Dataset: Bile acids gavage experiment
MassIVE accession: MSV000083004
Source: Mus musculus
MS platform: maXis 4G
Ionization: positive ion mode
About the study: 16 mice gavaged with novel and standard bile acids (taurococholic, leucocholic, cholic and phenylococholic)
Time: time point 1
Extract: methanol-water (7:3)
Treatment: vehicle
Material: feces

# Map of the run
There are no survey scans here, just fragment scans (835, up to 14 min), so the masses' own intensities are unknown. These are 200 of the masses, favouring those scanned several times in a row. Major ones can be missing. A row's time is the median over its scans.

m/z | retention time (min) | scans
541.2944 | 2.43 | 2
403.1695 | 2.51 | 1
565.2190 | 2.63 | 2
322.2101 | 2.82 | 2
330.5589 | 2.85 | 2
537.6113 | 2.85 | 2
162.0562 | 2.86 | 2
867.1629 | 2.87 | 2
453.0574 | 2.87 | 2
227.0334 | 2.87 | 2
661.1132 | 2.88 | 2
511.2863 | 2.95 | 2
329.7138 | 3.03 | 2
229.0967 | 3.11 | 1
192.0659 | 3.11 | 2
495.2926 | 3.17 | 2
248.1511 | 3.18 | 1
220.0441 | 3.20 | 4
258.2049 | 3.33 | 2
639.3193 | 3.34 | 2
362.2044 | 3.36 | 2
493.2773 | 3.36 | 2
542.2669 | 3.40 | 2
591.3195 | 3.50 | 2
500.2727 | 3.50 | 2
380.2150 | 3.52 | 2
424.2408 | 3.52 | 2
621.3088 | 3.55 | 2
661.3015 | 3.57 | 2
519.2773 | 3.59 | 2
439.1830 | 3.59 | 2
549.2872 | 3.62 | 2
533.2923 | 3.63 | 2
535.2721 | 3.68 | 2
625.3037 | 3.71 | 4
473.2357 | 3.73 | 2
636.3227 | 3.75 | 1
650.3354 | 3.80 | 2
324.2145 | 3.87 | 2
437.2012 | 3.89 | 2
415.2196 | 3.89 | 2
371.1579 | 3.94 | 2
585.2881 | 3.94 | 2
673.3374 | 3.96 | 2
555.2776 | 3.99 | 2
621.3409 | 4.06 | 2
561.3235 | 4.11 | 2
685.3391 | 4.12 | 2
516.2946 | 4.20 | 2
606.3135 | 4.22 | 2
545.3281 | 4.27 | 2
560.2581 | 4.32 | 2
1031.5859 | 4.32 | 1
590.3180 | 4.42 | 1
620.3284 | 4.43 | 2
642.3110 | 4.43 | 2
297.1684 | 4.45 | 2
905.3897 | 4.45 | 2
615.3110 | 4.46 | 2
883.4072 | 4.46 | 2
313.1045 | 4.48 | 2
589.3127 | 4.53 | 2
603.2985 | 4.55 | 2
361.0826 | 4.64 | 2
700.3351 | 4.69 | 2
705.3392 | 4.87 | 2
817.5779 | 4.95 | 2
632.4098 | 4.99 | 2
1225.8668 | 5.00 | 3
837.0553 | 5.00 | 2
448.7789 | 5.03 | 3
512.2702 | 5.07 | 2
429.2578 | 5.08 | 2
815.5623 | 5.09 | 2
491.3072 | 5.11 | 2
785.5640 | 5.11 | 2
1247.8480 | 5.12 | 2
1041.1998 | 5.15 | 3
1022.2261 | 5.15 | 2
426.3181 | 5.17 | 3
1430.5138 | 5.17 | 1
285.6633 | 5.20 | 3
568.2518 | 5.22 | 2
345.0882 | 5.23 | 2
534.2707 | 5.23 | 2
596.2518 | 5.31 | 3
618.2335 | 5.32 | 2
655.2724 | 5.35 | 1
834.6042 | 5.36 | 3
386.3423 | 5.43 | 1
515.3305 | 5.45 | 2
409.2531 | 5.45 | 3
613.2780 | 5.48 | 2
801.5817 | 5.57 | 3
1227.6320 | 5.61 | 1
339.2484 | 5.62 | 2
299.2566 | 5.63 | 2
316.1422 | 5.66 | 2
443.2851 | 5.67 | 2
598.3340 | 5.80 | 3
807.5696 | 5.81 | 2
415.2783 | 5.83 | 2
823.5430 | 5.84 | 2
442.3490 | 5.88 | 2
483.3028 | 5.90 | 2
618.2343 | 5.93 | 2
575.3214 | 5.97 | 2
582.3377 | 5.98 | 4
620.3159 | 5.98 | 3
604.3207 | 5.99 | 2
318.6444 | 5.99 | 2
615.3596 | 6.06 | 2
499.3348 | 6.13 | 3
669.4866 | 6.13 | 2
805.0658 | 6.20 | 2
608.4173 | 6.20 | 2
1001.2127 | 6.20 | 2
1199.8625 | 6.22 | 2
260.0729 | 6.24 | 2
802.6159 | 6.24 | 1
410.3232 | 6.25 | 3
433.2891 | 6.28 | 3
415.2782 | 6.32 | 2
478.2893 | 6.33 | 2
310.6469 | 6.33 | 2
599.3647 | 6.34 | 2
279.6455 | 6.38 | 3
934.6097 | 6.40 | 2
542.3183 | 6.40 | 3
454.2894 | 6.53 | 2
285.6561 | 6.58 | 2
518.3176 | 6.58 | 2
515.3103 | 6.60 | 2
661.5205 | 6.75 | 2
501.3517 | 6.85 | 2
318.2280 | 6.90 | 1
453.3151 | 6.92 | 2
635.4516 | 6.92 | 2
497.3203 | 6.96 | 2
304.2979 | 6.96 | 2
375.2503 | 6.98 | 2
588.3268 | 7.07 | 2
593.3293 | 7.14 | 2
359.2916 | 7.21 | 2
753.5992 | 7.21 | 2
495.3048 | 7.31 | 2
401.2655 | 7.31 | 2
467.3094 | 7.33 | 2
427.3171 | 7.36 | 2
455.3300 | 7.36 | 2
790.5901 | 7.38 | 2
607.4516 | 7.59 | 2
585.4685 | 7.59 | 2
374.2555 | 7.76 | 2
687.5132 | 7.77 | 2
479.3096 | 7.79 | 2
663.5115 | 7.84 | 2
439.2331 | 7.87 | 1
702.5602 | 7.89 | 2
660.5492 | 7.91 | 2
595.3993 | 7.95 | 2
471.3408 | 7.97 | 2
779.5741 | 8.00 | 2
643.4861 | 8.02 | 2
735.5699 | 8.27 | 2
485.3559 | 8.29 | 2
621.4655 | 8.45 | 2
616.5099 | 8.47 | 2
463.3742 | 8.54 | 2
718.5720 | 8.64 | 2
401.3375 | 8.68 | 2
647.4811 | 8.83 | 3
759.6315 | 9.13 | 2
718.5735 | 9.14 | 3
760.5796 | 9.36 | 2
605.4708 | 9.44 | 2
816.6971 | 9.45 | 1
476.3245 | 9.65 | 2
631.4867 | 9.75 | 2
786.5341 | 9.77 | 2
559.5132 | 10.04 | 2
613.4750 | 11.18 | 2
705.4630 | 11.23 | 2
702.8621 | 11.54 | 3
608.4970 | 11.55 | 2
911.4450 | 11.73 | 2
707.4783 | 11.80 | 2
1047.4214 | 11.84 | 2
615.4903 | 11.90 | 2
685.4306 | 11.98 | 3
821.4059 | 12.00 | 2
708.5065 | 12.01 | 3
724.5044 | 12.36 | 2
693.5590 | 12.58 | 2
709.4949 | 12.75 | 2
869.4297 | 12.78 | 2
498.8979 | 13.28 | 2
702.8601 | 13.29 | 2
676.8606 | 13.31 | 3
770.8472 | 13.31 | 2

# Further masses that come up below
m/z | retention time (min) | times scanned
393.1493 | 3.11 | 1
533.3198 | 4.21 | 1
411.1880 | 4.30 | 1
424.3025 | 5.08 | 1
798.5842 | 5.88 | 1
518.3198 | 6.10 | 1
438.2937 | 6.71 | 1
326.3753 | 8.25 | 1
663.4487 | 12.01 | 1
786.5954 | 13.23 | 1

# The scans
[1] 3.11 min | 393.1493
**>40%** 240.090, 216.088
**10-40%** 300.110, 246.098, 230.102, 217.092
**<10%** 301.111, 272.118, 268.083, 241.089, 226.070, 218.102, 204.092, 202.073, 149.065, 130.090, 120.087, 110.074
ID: [M+H]+ of C16H20N6O6; best candidate, uncertain: COC(=O)NC(C(=O)OC)C(O)Cc1c(C)nc2n(C)c3nc[nH]c3c(=O)n12.
Ranked candidates for C16H20N6O6 [M+H]+: COC(=O)NC(C(=O)OC)C(O)Cc1c(C)nc2n(C)c3nc[nH]c3c(=O)n12 62% | COC(=O)NC(CC(O)c1c(C)nc2n(C)c3nc[nH]c3c(=O)n12)C(=O)OC (in silico) 3% | something else 35%
Assigned peaks: 300.110: C14H14N5O3+ (loss of C2H7NO3) | 218.102: C9H16NO5+ (loss of C7H5N5O) | 202.073: C9H8N5O+ (loss of C7H13NO5)

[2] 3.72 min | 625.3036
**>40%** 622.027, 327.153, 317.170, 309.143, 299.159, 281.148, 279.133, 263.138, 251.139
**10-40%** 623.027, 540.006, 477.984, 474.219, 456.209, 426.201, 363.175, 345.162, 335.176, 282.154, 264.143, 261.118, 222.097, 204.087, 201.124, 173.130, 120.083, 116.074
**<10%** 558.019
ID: Ion C29H45N4O11+, likely [M+H]+ of C29H44N4O11; structure open.
Ranked candidates for C29H44N4O11 [M+H]+: CC(C)CC(NC(=O)C(CO)NCC(=O)C(O)C(O)C(O)CO)C(=O)NC(Cc1ccccc1)C(=O)N1CCCC1C(=O)O (in silico) 8% | CCC(C)C(NC(=O)C(CO)NCC(=O)C(O)C(O)C(O)CO)C(=O)NC(Cc1ccccc1)C(=O)N1CCCC1C(=O)O (in silico) 6% | something else 86%
Assigned peaks: 345.162: C10H25N4O9+ | 335.176: C21H23N2O2+ | 317.170: C14H25N2O6+ | 299.159: C14H23N2O5+ | 279.133: C14H19N2O4+ | 263.138: C14H19N2O3+ | 261.118: C9H17N4O5+ | 251.139: C13H19N2O3+ | 222.097: C8H16NO6+ | 204.087: C8H14NO5+ | 201.124: C9H17N2O3+

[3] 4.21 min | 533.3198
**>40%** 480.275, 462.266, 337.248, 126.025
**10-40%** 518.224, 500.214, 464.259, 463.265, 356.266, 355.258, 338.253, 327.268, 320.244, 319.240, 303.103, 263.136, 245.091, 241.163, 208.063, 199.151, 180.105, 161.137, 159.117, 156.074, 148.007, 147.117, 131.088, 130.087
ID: [M+NH4]+ of C26H45NO7S; probably taurohyocholic acid, CC(CCC(=O)NCCS(=O)(=O)O)C1CCC2C3C(O)C(O)C4CC(O)CCC4(C)C3CCC12C or a near isomer. Likely class: Steroids and steroid derivatives.
Ranked candidates for C26H45NO7S [M+NH4]+: taurohyocholic acid, CC(CCC(=O)NCCS(=O)(=O)O)C1CCC2C3C(O)C(O)C4CC(O)CCC4(C)C3CCC12C 25% | CC(CCC(=O)NCCS(=O)(=O)O)C1CCC2C3(O)CCC4CC(O)CCC4(C)C3CC(O)C12C 17% | Taurocholic acid, CC(CCC(=O)NCCS(=O)(=O)O)C1CCC2C3C(O)CC4CC(O)CCC4(C)C3CC(O)C12C 7% | CC(CCC(=O)NCCS(=O)(=O)O)C1CCC2C3C(O)CC4CC(O)CCC4(C)C3(O)CCC12C 6% | something else 45%
Assigned peaks: 480.275: C26H42NO5S+ (loss of 2 H2O + NH3) | 463.265: C25H39N2O4S+ | 355.258: C19H35N2O4+ (loss of C7H14O3S) | 337.248: C19H33N2O3+ (loss of C7H16O4S) | 327.268: C23H35O+ | 303.103: C12H19N2O5S+ | 245.091: C13H13N2O3+ | 241.163: C14H25OS+ | 208.063: C7H14NO4S+ | 199.151: C12H23S+ | 180.105: C7H18NO2S+ | 161.137: C9H21S+ | 159.117: C12H15+ | 148.007: C4H6NO3S+ | 147.117: C11H15+ | 131.088: C7H15S+ | 130.087: C6H12NO2+ | 126.025: C5H6N2S+•

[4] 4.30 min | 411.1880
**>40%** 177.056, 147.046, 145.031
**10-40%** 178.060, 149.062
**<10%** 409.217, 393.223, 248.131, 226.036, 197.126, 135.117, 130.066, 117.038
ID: Likely COc1cc(C=CC(=O)NCCCCNC(=O)C=Cc2ccc(O)cc2)ccc1O (C23H26N2O5, [M+H]+). Some main peaks are unassigned, so the spectrum may be mixed.

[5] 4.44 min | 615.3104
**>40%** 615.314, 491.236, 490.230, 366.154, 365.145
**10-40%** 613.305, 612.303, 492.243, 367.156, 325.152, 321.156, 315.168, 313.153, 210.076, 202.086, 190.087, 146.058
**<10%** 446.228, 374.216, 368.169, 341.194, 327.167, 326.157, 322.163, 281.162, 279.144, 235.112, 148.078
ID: [M+Na]+ of C33H44N4O6; best candidate, uncertain: Urobilinogen, CCC1=C(C)C(Cc2[nH]c(Cc3[nH]c(CC4NC(=O)C(C)=C4CC)c(C)c3CCC(=O)O)c(CCC(=O)O)c2C)NC1=O. Likely class: Tetrapyrroles and derivatives.
Ranked candidates for C33H44N4O6 [M+Na]+: Urobilinogen, CCC1=C(C)C(Cc2[nH]c(Cc3[nH]c(CC4NC(=O)C(C)=C4CC)c(C)c3CCC(=O)O)c(CCC(=O)O)c2C)NC1=O 59% | CCC1=C(C)C(Cc2[nH]c(Cc3[nH]c(CC4NC(=O)C(CC)=C4C)c(C)c3CCC(=O)O)c(CCC(=O)O)c2C)NC1=O 5% | something else 36%
Assigned peaks: 615.314: precursor | 492.243: C32H32N2O3+• | 491.236: C32H31N2O3+ | 490.230: C26H33N3NaO5+ (loss of C7H11NO) | 235.112: C17H15O+ | 210.076: C10H12NO4+ | 190.087: C11H12NO2+ | 146.058: C7H9NNaO+

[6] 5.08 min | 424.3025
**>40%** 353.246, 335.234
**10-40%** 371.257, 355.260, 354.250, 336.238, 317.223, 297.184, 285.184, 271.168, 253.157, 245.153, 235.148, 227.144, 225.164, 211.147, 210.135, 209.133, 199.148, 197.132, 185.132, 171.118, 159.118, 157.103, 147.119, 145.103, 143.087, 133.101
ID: [M+NH4]+ of C24H38O5; best candidate, uncertain: 7-Ketodeoxycholic acid, CC(CCC(=O)O)C1CCC2C3C(=O)CC4CC(O)CCC4(C)C3CC(O)C12C.

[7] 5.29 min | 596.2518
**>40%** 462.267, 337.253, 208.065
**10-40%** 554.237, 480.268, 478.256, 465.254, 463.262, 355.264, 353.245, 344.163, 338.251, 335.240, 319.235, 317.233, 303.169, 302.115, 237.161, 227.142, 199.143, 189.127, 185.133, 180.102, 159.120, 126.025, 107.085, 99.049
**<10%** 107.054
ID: Ion C26H46NO10S2+, likely [M+H]+ of C26H45NO10S2; structure open. Likely class: Steroids and steroid derivatives.
Ranked candidates for C26H45NO10S2 [M+H]+: 3-Sulfocholyltaurine, CC(CCC(=O)NCCS(=O)(=O)O)C1CCC2C3C(O)CC4CC(OS(=O)(=O)O)CCC4(C)C3CC(O)C12C 15% | CC(CCC(=O)NCCS(=O)(=O)O)C1CCC2C3C(OS(=O)(=O)O)CC4CC(O)CCC4(C)C3CC(O)C12C 7% | something else 78%
Assigned peaks: 478.256: C26H38O8+• | 465.254: C22H41O8S+ (loss of C4H5NO2S) | 355.264: C24H35O2+ | 337.253: C24H33O+ | 227.142: C16H19O+ | 208.065: C7H14NO4S+ | 189.127: C13H17O+ | 185.133: C14H17+ | 180.102: C10H14NO2+ | 159.120: C9H19S+ | 107.085: C8H11+ | 107.054: C4H11OS+

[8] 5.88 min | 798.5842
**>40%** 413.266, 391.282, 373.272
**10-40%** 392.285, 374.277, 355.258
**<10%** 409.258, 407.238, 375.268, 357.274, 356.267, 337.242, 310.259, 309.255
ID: [2M+NH4]+ of C24H38O4; best candidate, uncertain: 12-Ketolithocholic acid, CC(CCC(=O)O)C1CCC2C3CCC4CC(O)CCC4(C)C3CC(=O)C12C. Likely class: Steroids and steroid derivatives. This ion alone may not settle the call.
Assigned peaks: 413.266: C26H37O4+ | 409.258: C23H37O6+ | 407.238: C30H31O+ | 391.282: C24H39O4+ | 375.268: C27H35O+ | 373.272: C24H37O3+

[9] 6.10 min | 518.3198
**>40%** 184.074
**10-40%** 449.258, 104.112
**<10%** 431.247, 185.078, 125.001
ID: Tentatively the lipid LPC 18:3 (C26H48NO7P, [M+H]+). A better scan would help confirm this.
Assigned peaks: 184.074: C5H15NO4P+ | 125.001: C2H6O4P+

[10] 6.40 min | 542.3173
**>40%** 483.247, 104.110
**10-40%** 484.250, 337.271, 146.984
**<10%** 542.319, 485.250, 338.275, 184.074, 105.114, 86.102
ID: Ion C26H50NNaO7P+, likely [M+Na]+ of C26H50NO7P; structure open. Likely class: Glycerophospholipids.
Assigned peaks: 542.319: precursor | 483.247: C23H41NaO7P+ (loss of C3H9N) | 337.271: C19H38NaO3+ | 146.984: C4H4O4P+

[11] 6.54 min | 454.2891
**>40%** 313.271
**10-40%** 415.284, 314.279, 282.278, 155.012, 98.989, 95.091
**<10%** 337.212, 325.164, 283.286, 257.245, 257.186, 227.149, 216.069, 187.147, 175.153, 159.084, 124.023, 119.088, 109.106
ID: lysophosphatidylethanolamine; LPE 16:0; C21H44NO7P; [M+H]+.
Assigned peaks: 415.284: C19H44O7P+ (loss of C2HN) | 337.212: C16H34O5P+ (loss of C5H11NO2) | 282.278: C18H36NO+ (loss of C3H9O6P) | 187.147: C14H19+

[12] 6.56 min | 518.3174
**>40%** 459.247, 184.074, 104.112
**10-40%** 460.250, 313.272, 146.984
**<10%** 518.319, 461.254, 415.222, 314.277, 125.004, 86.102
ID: Lipid LPC 16:0 (C24H50NO7P, [M+Na]+); chains and positions are not fixed.
Assigned peaks: 518.319: precursor | 459.247: C21H41NaO7P+ (loss of C3H9N) | 415.222: C19H37NaO6P+ (loss of C5H13NO) | 146.984: C4H4O4P+

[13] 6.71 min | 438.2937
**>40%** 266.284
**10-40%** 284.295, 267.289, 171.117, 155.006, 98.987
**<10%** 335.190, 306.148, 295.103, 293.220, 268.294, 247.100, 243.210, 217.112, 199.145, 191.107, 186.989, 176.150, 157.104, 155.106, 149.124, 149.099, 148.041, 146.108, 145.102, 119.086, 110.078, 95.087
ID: Tentatively the lipid LPE O-16:1 (C21H44NO6P, [M+H]+).
Assigned peaks: 284.295: C18H38NO+ (loss of C3H7O5P) | 266.284: C18H36N+ (loss of C3H9O6P) | 243.210: C18H27+ | 191.107: C12H15O2+ | 171.117: C13H15+ | 155.106: C9H15O2+ | 145.102: C11H13+ | 119.086: C9H11+

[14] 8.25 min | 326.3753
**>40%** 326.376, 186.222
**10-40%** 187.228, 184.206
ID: Didecyl-dimethylammonium, CCCCCCCCCC[N+](C)(C)CCCCCCCCCC or a close isomer (C22H48N, [M]+). Likely class: Organonitrogen compounds.
Assigned peaks: 326.376: precursor | 186.222: C12H28N+ (loss of C10H20) | 184.206: C12H26N+ (loss of C10H22)

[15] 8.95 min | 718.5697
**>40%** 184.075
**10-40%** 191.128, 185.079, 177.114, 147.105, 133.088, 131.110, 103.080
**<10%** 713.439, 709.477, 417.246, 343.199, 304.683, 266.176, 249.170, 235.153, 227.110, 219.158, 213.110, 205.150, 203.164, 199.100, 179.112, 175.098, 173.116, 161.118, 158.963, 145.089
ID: ether phosphatidylcholine; PC O-32:1; C40H80NO7P; [M+H]+.
Assigned peaks: 266.176: C15H24NO3+ | 203.164: C11H23O3+ | 191.128: C9H19O4+ | 175.098: C8H15O4+ | 161.118: C8H17O3+ | 147.105: C10H13N+•

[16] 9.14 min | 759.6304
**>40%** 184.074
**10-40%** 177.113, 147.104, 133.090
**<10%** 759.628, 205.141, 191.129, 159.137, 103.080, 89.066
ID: SM 38:1;O2, C43H87N2O6P, [M+H]+; sphingomyelin by its class-specific fragments.
Assigned peaks: 184.074: C5H15NO4P+ | 159.137: C9H19O2+

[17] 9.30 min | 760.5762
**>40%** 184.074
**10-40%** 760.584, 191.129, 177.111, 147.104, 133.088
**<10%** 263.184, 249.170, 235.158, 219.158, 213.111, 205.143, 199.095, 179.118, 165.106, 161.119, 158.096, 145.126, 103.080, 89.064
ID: PC 34:1, C42H82NO8P, [M+H]+; phosphatidylcholine by its class-specific fragments. Sum composition; the individual chains are not resolved.
Assigned peaks: 760.584: precursor | 263.184: C13H27O5+ | 249.170: C12H25O5+ | 219.158: C11H23O4+ | 213.111: C11H17O4+ | 205.143: C10H21O4+ | 199.095: C10H15O4+ | 191.129: C9H19O4+ | 184.074: C5H15NO4P+ | 158.096: C11H12N+ | 147.104: C10H13N+•

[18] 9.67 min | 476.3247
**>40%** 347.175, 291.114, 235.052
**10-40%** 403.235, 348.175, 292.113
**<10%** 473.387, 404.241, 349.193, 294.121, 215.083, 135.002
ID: [M+NH4]+ of C28H43O3P; best candidate, uncertain: bis(2,4-ditert-butylphenyl) hydrogen phosphite, CC(C)(C)c1ccc(OP(O)Oc2ccc(C(C)(C)C)cc2C(C)(C)C)c(C(C)(C)C)c1. Likely class: Benzene and substituted derivatives.
Ranked candidates for C28H43O3P [M+NH4]+: bis(2,4-ditert-butylphenyl) hydrogen phosphite, CC(C)(C)c1ccc(OP(O)Oc2ccc(C(C)(C)C)cc2C(C)(C)C)c(C(C)(C)C)c1 56% | something else 44%
Assigned peaks: 349.193: C20H30O3P+ (loss of C8H17N) | 347.175: C20H28O3P+ (loss of C8H19N) | 291.114: C16H20O3P+ (loss of C12H27N) | 235.052: C12H12O3P+ | 215.083: C10H16O3P+

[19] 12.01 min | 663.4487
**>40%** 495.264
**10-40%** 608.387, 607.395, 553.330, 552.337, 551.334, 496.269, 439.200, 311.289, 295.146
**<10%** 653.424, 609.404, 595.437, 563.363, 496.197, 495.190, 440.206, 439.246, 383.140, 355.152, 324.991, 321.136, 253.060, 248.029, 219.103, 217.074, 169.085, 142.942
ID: Formula C42H63O4P, ion [M+H]+. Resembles Tris(2,4-di-tert-butylphenyl)phosphate (c1(OP(=O)(Oc2ccc(C(C)(C)C)cc2C(C)(C)C)Oc2ccc(C(C)(C)C)cc2C(C)(C)C)ccc(C(C)(C)C)cc1C(C)(C)C) but not peak for peak; possibly an isomer. Belongs to Organic phosphoric acids and derivatives.
Assigned peaks: 607.395: C38H56O4P+ (loss of C4H8) | 552.337: C34H49O4P+• | 551.334: C34H48O4P+ (loss of C8H16) | 495.264: C30H40O4P+ (loss of C12H24) | 383.140: C22H24O4P+

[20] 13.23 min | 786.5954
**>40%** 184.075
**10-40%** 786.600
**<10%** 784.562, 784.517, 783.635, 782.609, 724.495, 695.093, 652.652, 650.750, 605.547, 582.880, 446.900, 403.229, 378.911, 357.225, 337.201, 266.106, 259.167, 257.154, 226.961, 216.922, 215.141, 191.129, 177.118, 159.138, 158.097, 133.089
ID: [M+H]+ of PC 36:2, C44H84NO8P (rule-based lipid annotation).
Assigned peaks: 786.600: precursor | 357.225: C26H29O+ | 337.201: C19H29O5+ | 257.154: C17H21O2+ | 191.129: C9H19O4+ | 159.138: C9H19O2+ | 158.097: C11H12N+

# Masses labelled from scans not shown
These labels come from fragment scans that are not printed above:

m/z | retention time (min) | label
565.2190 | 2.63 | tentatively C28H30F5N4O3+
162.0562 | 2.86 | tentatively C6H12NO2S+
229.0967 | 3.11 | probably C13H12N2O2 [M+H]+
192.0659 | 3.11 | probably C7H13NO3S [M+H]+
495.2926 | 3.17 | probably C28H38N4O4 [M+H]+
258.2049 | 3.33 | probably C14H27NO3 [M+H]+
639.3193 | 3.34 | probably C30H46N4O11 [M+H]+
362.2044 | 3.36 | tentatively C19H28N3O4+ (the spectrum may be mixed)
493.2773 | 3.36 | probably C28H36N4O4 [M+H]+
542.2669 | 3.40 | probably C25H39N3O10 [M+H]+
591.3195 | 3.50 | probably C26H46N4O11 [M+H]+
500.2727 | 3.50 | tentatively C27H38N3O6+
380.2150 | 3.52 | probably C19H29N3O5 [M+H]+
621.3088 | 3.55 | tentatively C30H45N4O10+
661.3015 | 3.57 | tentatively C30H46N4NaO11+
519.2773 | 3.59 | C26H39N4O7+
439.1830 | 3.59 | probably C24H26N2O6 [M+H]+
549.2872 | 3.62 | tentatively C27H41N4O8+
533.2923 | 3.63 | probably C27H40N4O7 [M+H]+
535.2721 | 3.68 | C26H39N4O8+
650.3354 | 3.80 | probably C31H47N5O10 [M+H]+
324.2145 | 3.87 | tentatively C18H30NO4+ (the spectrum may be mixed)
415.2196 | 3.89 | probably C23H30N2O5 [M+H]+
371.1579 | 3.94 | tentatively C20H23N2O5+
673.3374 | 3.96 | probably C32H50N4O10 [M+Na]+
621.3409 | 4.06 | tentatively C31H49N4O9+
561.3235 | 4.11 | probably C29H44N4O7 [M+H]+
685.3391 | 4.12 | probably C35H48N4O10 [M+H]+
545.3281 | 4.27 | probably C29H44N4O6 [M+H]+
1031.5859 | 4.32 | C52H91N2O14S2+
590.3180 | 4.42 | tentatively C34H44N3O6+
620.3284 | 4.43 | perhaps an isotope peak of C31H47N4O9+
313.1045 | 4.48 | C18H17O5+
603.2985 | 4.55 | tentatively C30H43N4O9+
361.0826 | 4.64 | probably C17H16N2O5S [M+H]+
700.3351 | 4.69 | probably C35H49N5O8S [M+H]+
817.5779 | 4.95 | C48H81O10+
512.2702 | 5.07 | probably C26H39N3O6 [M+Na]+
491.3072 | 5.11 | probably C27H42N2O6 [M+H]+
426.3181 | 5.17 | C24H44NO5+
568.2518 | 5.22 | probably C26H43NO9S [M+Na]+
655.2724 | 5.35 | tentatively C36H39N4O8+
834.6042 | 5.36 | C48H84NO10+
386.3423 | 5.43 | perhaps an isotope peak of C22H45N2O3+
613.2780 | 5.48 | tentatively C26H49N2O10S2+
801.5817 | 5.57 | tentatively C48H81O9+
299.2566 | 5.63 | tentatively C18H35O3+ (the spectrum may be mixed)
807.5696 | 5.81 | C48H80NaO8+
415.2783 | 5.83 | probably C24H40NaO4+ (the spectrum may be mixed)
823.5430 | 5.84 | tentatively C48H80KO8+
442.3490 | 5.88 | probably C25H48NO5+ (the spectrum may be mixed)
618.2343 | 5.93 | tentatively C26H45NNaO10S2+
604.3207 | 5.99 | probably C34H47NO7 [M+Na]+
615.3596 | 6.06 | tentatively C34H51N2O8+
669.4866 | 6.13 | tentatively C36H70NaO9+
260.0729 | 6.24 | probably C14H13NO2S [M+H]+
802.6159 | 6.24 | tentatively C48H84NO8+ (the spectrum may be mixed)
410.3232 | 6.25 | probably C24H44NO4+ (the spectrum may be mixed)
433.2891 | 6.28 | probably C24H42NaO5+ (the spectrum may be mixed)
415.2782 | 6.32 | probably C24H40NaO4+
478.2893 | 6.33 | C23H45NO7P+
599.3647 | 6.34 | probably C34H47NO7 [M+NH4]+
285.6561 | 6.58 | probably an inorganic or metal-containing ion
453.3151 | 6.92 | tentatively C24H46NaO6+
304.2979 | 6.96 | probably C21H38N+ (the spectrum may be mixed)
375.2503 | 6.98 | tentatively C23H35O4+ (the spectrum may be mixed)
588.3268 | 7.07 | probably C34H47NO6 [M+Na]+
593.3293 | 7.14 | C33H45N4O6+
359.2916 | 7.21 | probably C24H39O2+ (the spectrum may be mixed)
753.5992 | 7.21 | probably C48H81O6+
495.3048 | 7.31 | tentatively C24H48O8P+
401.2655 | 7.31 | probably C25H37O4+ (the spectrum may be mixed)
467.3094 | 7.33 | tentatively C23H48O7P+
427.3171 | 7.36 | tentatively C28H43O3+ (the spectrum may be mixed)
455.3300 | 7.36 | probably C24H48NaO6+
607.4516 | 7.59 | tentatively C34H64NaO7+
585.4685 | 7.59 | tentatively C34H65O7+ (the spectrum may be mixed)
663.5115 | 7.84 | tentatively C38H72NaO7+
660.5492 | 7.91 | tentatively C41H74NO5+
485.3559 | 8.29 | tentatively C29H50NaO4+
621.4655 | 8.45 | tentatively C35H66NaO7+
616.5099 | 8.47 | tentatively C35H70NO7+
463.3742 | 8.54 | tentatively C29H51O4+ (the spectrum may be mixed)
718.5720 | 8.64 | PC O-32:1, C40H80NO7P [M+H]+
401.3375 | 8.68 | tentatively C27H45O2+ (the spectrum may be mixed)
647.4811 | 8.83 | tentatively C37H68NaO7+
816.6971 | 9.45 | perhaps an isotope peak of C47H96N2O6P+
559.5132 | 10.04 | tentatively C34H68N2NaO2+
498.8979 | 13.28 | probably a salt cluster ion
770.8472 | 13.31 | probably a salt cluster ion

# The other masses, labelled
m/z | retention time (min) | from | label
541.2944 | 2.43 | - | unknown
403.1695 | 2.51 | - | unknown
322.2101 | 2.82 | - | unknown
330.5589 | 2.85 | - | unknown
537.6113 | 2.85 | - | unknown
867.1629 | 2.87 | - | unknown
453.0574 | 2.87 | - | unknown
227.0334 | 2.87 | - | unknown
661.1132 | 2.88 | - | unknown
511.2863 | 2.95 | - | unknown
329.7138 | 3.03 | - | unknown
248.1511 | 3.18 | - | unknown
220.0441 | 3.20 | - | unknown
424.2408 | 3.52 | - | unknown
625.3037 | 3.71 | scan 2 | probably C29H44N4O11 [M+H]+
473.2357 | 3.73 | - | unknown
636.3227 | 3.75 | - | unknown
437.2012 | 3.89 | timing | probably [M+Na]+ of the molecule that gives 415.2196 (C23H30N2O5)
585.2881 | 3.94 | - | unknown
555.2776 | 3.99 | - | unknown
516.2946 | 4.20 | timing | probably [M+H]+ of the molecule that gives 533.3198 (likely taurohyocholic acid or an isomer)
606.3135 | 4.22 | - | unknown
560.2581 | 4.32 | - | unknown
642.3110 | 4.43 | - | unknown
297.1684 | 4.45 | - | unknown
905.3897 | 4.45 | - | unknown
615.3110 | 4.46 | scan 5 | tentatively Urobilinogen, C33H44N4O6 [M+Na]+
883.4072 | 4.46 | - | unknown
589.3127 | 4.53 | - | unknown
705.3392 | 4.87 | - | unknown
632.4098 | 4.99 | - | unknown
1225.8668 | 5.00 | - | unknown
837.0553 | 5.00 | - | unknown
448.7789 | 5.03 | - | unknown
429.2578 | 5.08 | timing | probably [M+Na]+ of the molecule that gives 424.3025 (tentatively 7-Ketodeoxycholic acid)
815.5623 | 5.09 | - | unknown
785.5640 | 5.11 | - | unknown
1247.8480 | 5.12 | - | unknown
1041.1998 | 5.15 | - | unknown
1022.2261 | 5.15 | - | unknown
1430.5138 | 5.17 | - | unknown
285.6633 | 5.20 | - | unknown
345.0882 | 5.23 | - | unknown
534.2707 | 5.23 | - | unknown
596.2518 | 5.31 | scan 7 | probably C26H45NO10S2 [M+H]+
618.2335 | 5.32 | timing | probably [M+Na]+ of the molecule that gives 596.2518 (C26H45NO10S2)
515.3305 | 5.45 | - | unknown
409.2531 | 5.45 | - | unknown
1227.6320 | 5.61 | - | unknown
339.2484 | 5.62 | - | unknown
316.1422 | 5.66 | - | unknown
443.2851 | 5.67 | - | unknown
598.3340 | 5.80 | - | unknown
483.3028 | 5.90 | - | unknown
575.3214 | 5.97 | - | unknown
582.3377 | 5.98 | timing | probably [M+H]+ of the molecule that gives 604.3207 (C34H47NO7)
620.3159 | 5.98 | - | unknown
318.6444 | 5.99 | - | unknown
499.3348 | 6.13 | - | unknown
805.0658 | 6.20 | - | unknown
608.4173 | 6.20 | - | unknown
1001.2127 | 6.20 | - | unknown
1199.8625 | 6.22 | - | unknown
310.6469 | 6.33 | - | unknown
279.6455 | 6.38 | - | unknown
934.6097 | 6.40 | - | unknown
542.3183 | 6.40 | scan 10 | probably C26H50NO7P [M+Na]+
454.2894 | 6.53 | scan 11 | LPE 16:0, C21H44NO7P [M+H]+
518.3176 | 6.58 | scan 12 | LPC 16:0, C24H50NO7P [M+Na]+
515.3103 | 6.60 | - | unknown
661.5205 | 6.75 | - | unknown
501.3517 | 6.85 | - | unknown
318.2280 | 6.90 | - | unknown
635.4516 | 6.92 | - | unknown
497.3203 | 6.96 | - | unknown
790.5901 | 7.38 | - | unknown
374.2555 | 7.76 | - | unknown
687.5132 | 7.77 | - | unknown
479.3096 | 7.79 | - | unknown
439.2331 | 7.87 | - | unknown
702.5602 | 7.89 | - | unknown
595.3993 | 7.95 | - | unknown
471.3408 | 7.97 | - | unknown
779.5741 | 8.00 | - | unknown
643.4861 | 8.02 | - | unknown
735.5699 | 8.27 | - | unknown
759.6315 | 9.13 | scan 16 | SM 38:1;O2, C43H87N2O6P [M+H]+
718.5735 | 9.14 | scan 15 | PC O-32:1, C40H80NO7P [M+H]+
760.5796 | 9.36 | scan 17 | PC 34:1, C42H82NO8P [M+H]+
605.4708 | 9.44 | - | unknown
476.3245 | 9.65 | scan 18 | tentatively bis(2,4-ditert-butylphenyl) hydrogen phosphite, C28H43O3P [M+NH4]+, usually a lab contaminant
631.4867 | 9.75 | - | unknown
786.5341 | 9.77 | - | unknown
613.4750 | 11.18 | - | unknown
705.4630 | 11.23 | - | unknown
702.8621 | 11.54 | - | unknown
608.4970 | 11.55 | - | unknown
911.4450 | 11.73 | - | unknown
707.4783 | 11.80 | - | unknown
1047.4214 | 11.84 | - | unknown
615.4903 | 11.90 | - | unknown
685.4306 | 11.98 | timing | probably [M+Na]+ of the molecule that gives 663.4487 (tentatively Tris(2,4-di-tert-butylphenyl)phosphate or an isomer), usually a lab contaminant
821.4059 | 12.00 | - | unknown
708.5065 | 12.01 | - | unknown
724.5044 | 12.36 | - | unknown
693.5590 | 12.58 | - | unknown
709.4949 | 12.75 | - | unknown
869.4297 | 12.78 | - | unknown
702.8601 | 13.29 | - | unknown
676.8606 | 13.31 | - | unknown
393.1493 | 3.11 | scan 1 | tentatively COC(=O)NC(C(=O)OC)C(O)Cc1c(C)nc2n(C)c3nc[nH]c3c(=O)n12, C16H20N6O6 [M+H]+
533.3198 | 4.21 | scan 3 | likely taurohyocholic acid or an isomer, C26H45NO7S [M+NH4]+
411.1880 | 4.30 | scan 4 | likely COc1cc(C=CC(=O)NCCCCNC(=O)C=Cc2ccc(O)cc2)ccc1O, C23H26N2O5 [M+H]+ (the spectrum may be mixed)
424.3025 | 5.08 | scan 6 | tentatively 7-Ketodeoxycholic acid, C24H38O5 [M+NH4]+
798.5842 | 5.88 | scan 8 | tentatively 12-Ketolithocholic acid, C24H38O4 [2M+NH4]+
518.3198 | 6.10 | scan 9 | tentatively LPC 18:3, C26H48NO7P [M+H]+
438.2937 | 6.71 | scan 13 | tentatively LPE O-16:1, C21H44NO6P [M+H]+
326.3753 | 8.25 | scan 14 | Didecyl-dimethylammonium or an isomer, C22H48N [M]+, usually a lab contaminant
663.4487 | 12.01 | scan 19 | tentatively Tris(2,4-di-tert-butylphenyl)phosphate or an isomer, C42H63O4P [M+H]+, usually a lab contaminant
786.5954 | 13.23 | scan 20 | PC 36:2, C44H84NO8P [M+H]+

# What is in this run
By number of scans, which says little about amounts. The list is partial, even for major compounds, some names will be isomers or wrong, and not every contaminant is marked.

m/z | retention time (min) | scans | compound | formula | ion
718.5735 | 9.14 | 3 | PC O-32:1 | C40H80NO7P | [M+H]+
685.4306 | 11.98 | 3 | tentatively Tris(2,4-di-tert-butylphenyl)phosphate or an isomer, usually a lab contaminant | C42H63O4P | probably [M+Na]+
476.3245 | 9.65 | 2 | tentatively bis(2,4-ditert-butylphenyl) hydrogen phosphite, usually a lab contaminant | C28H43O3P | [M+NH4]+
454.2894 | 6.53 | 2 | LPE 16:0 | C21H44NO7P | [M+H]+
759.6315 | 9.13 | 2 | SM 38:1;O2 | C43H87N2O6P | [M+H]+
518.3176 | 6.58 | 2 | LPC 16:0 | C24H50NO7P | [M+Na]+
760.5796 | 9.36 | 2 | PC 34:1 | C42H82NO8P | [M+H]+
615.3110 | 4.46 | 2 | tentatively Urobilinogen | C33H44N4O6 | [M+Na]+
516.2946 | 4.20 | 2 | likely taurohyocholic acid or an isomer | C26H45NO7S | probably [M+H]+
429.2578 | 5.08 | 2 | tentatively 7-Ketodeoxycholic acid | C24H38O5 | probably [M+Na]+
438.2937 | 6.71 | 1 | tentatively LPE O-16:1 | C21H44NO6P | [M+H]+
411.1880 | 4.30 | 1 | likely COc1cc(C=CC(=O)NCCCCNC(=O)C=Cc2ccc(O)cc2)ccc1O (the spectrum may be mixed) | C23H26N2O5 | [M+H]+
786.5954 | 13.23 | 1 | PC 36:2 | C44H84NO8P | [M+H]+
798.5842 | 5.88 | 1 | tentatively 12-Ketolithocholic acid | C24H38O4 | [2M+NH4]+
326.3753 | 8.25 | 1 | Didecyl-dimethylammonium or an isomer, usually a lab contaminant | C22H48N | [M]+
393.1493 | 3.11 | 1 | tentatively COC(=O)NC(C(=O)OC)C(O)Cc1c(C)nc2n(C)c3nc[nH]c3c(=O)n12 | C16H20N6O6 | [M+H]+
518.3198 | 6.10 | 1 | tentatively LPC 18:3 | C26H48NO7P | [M+H]+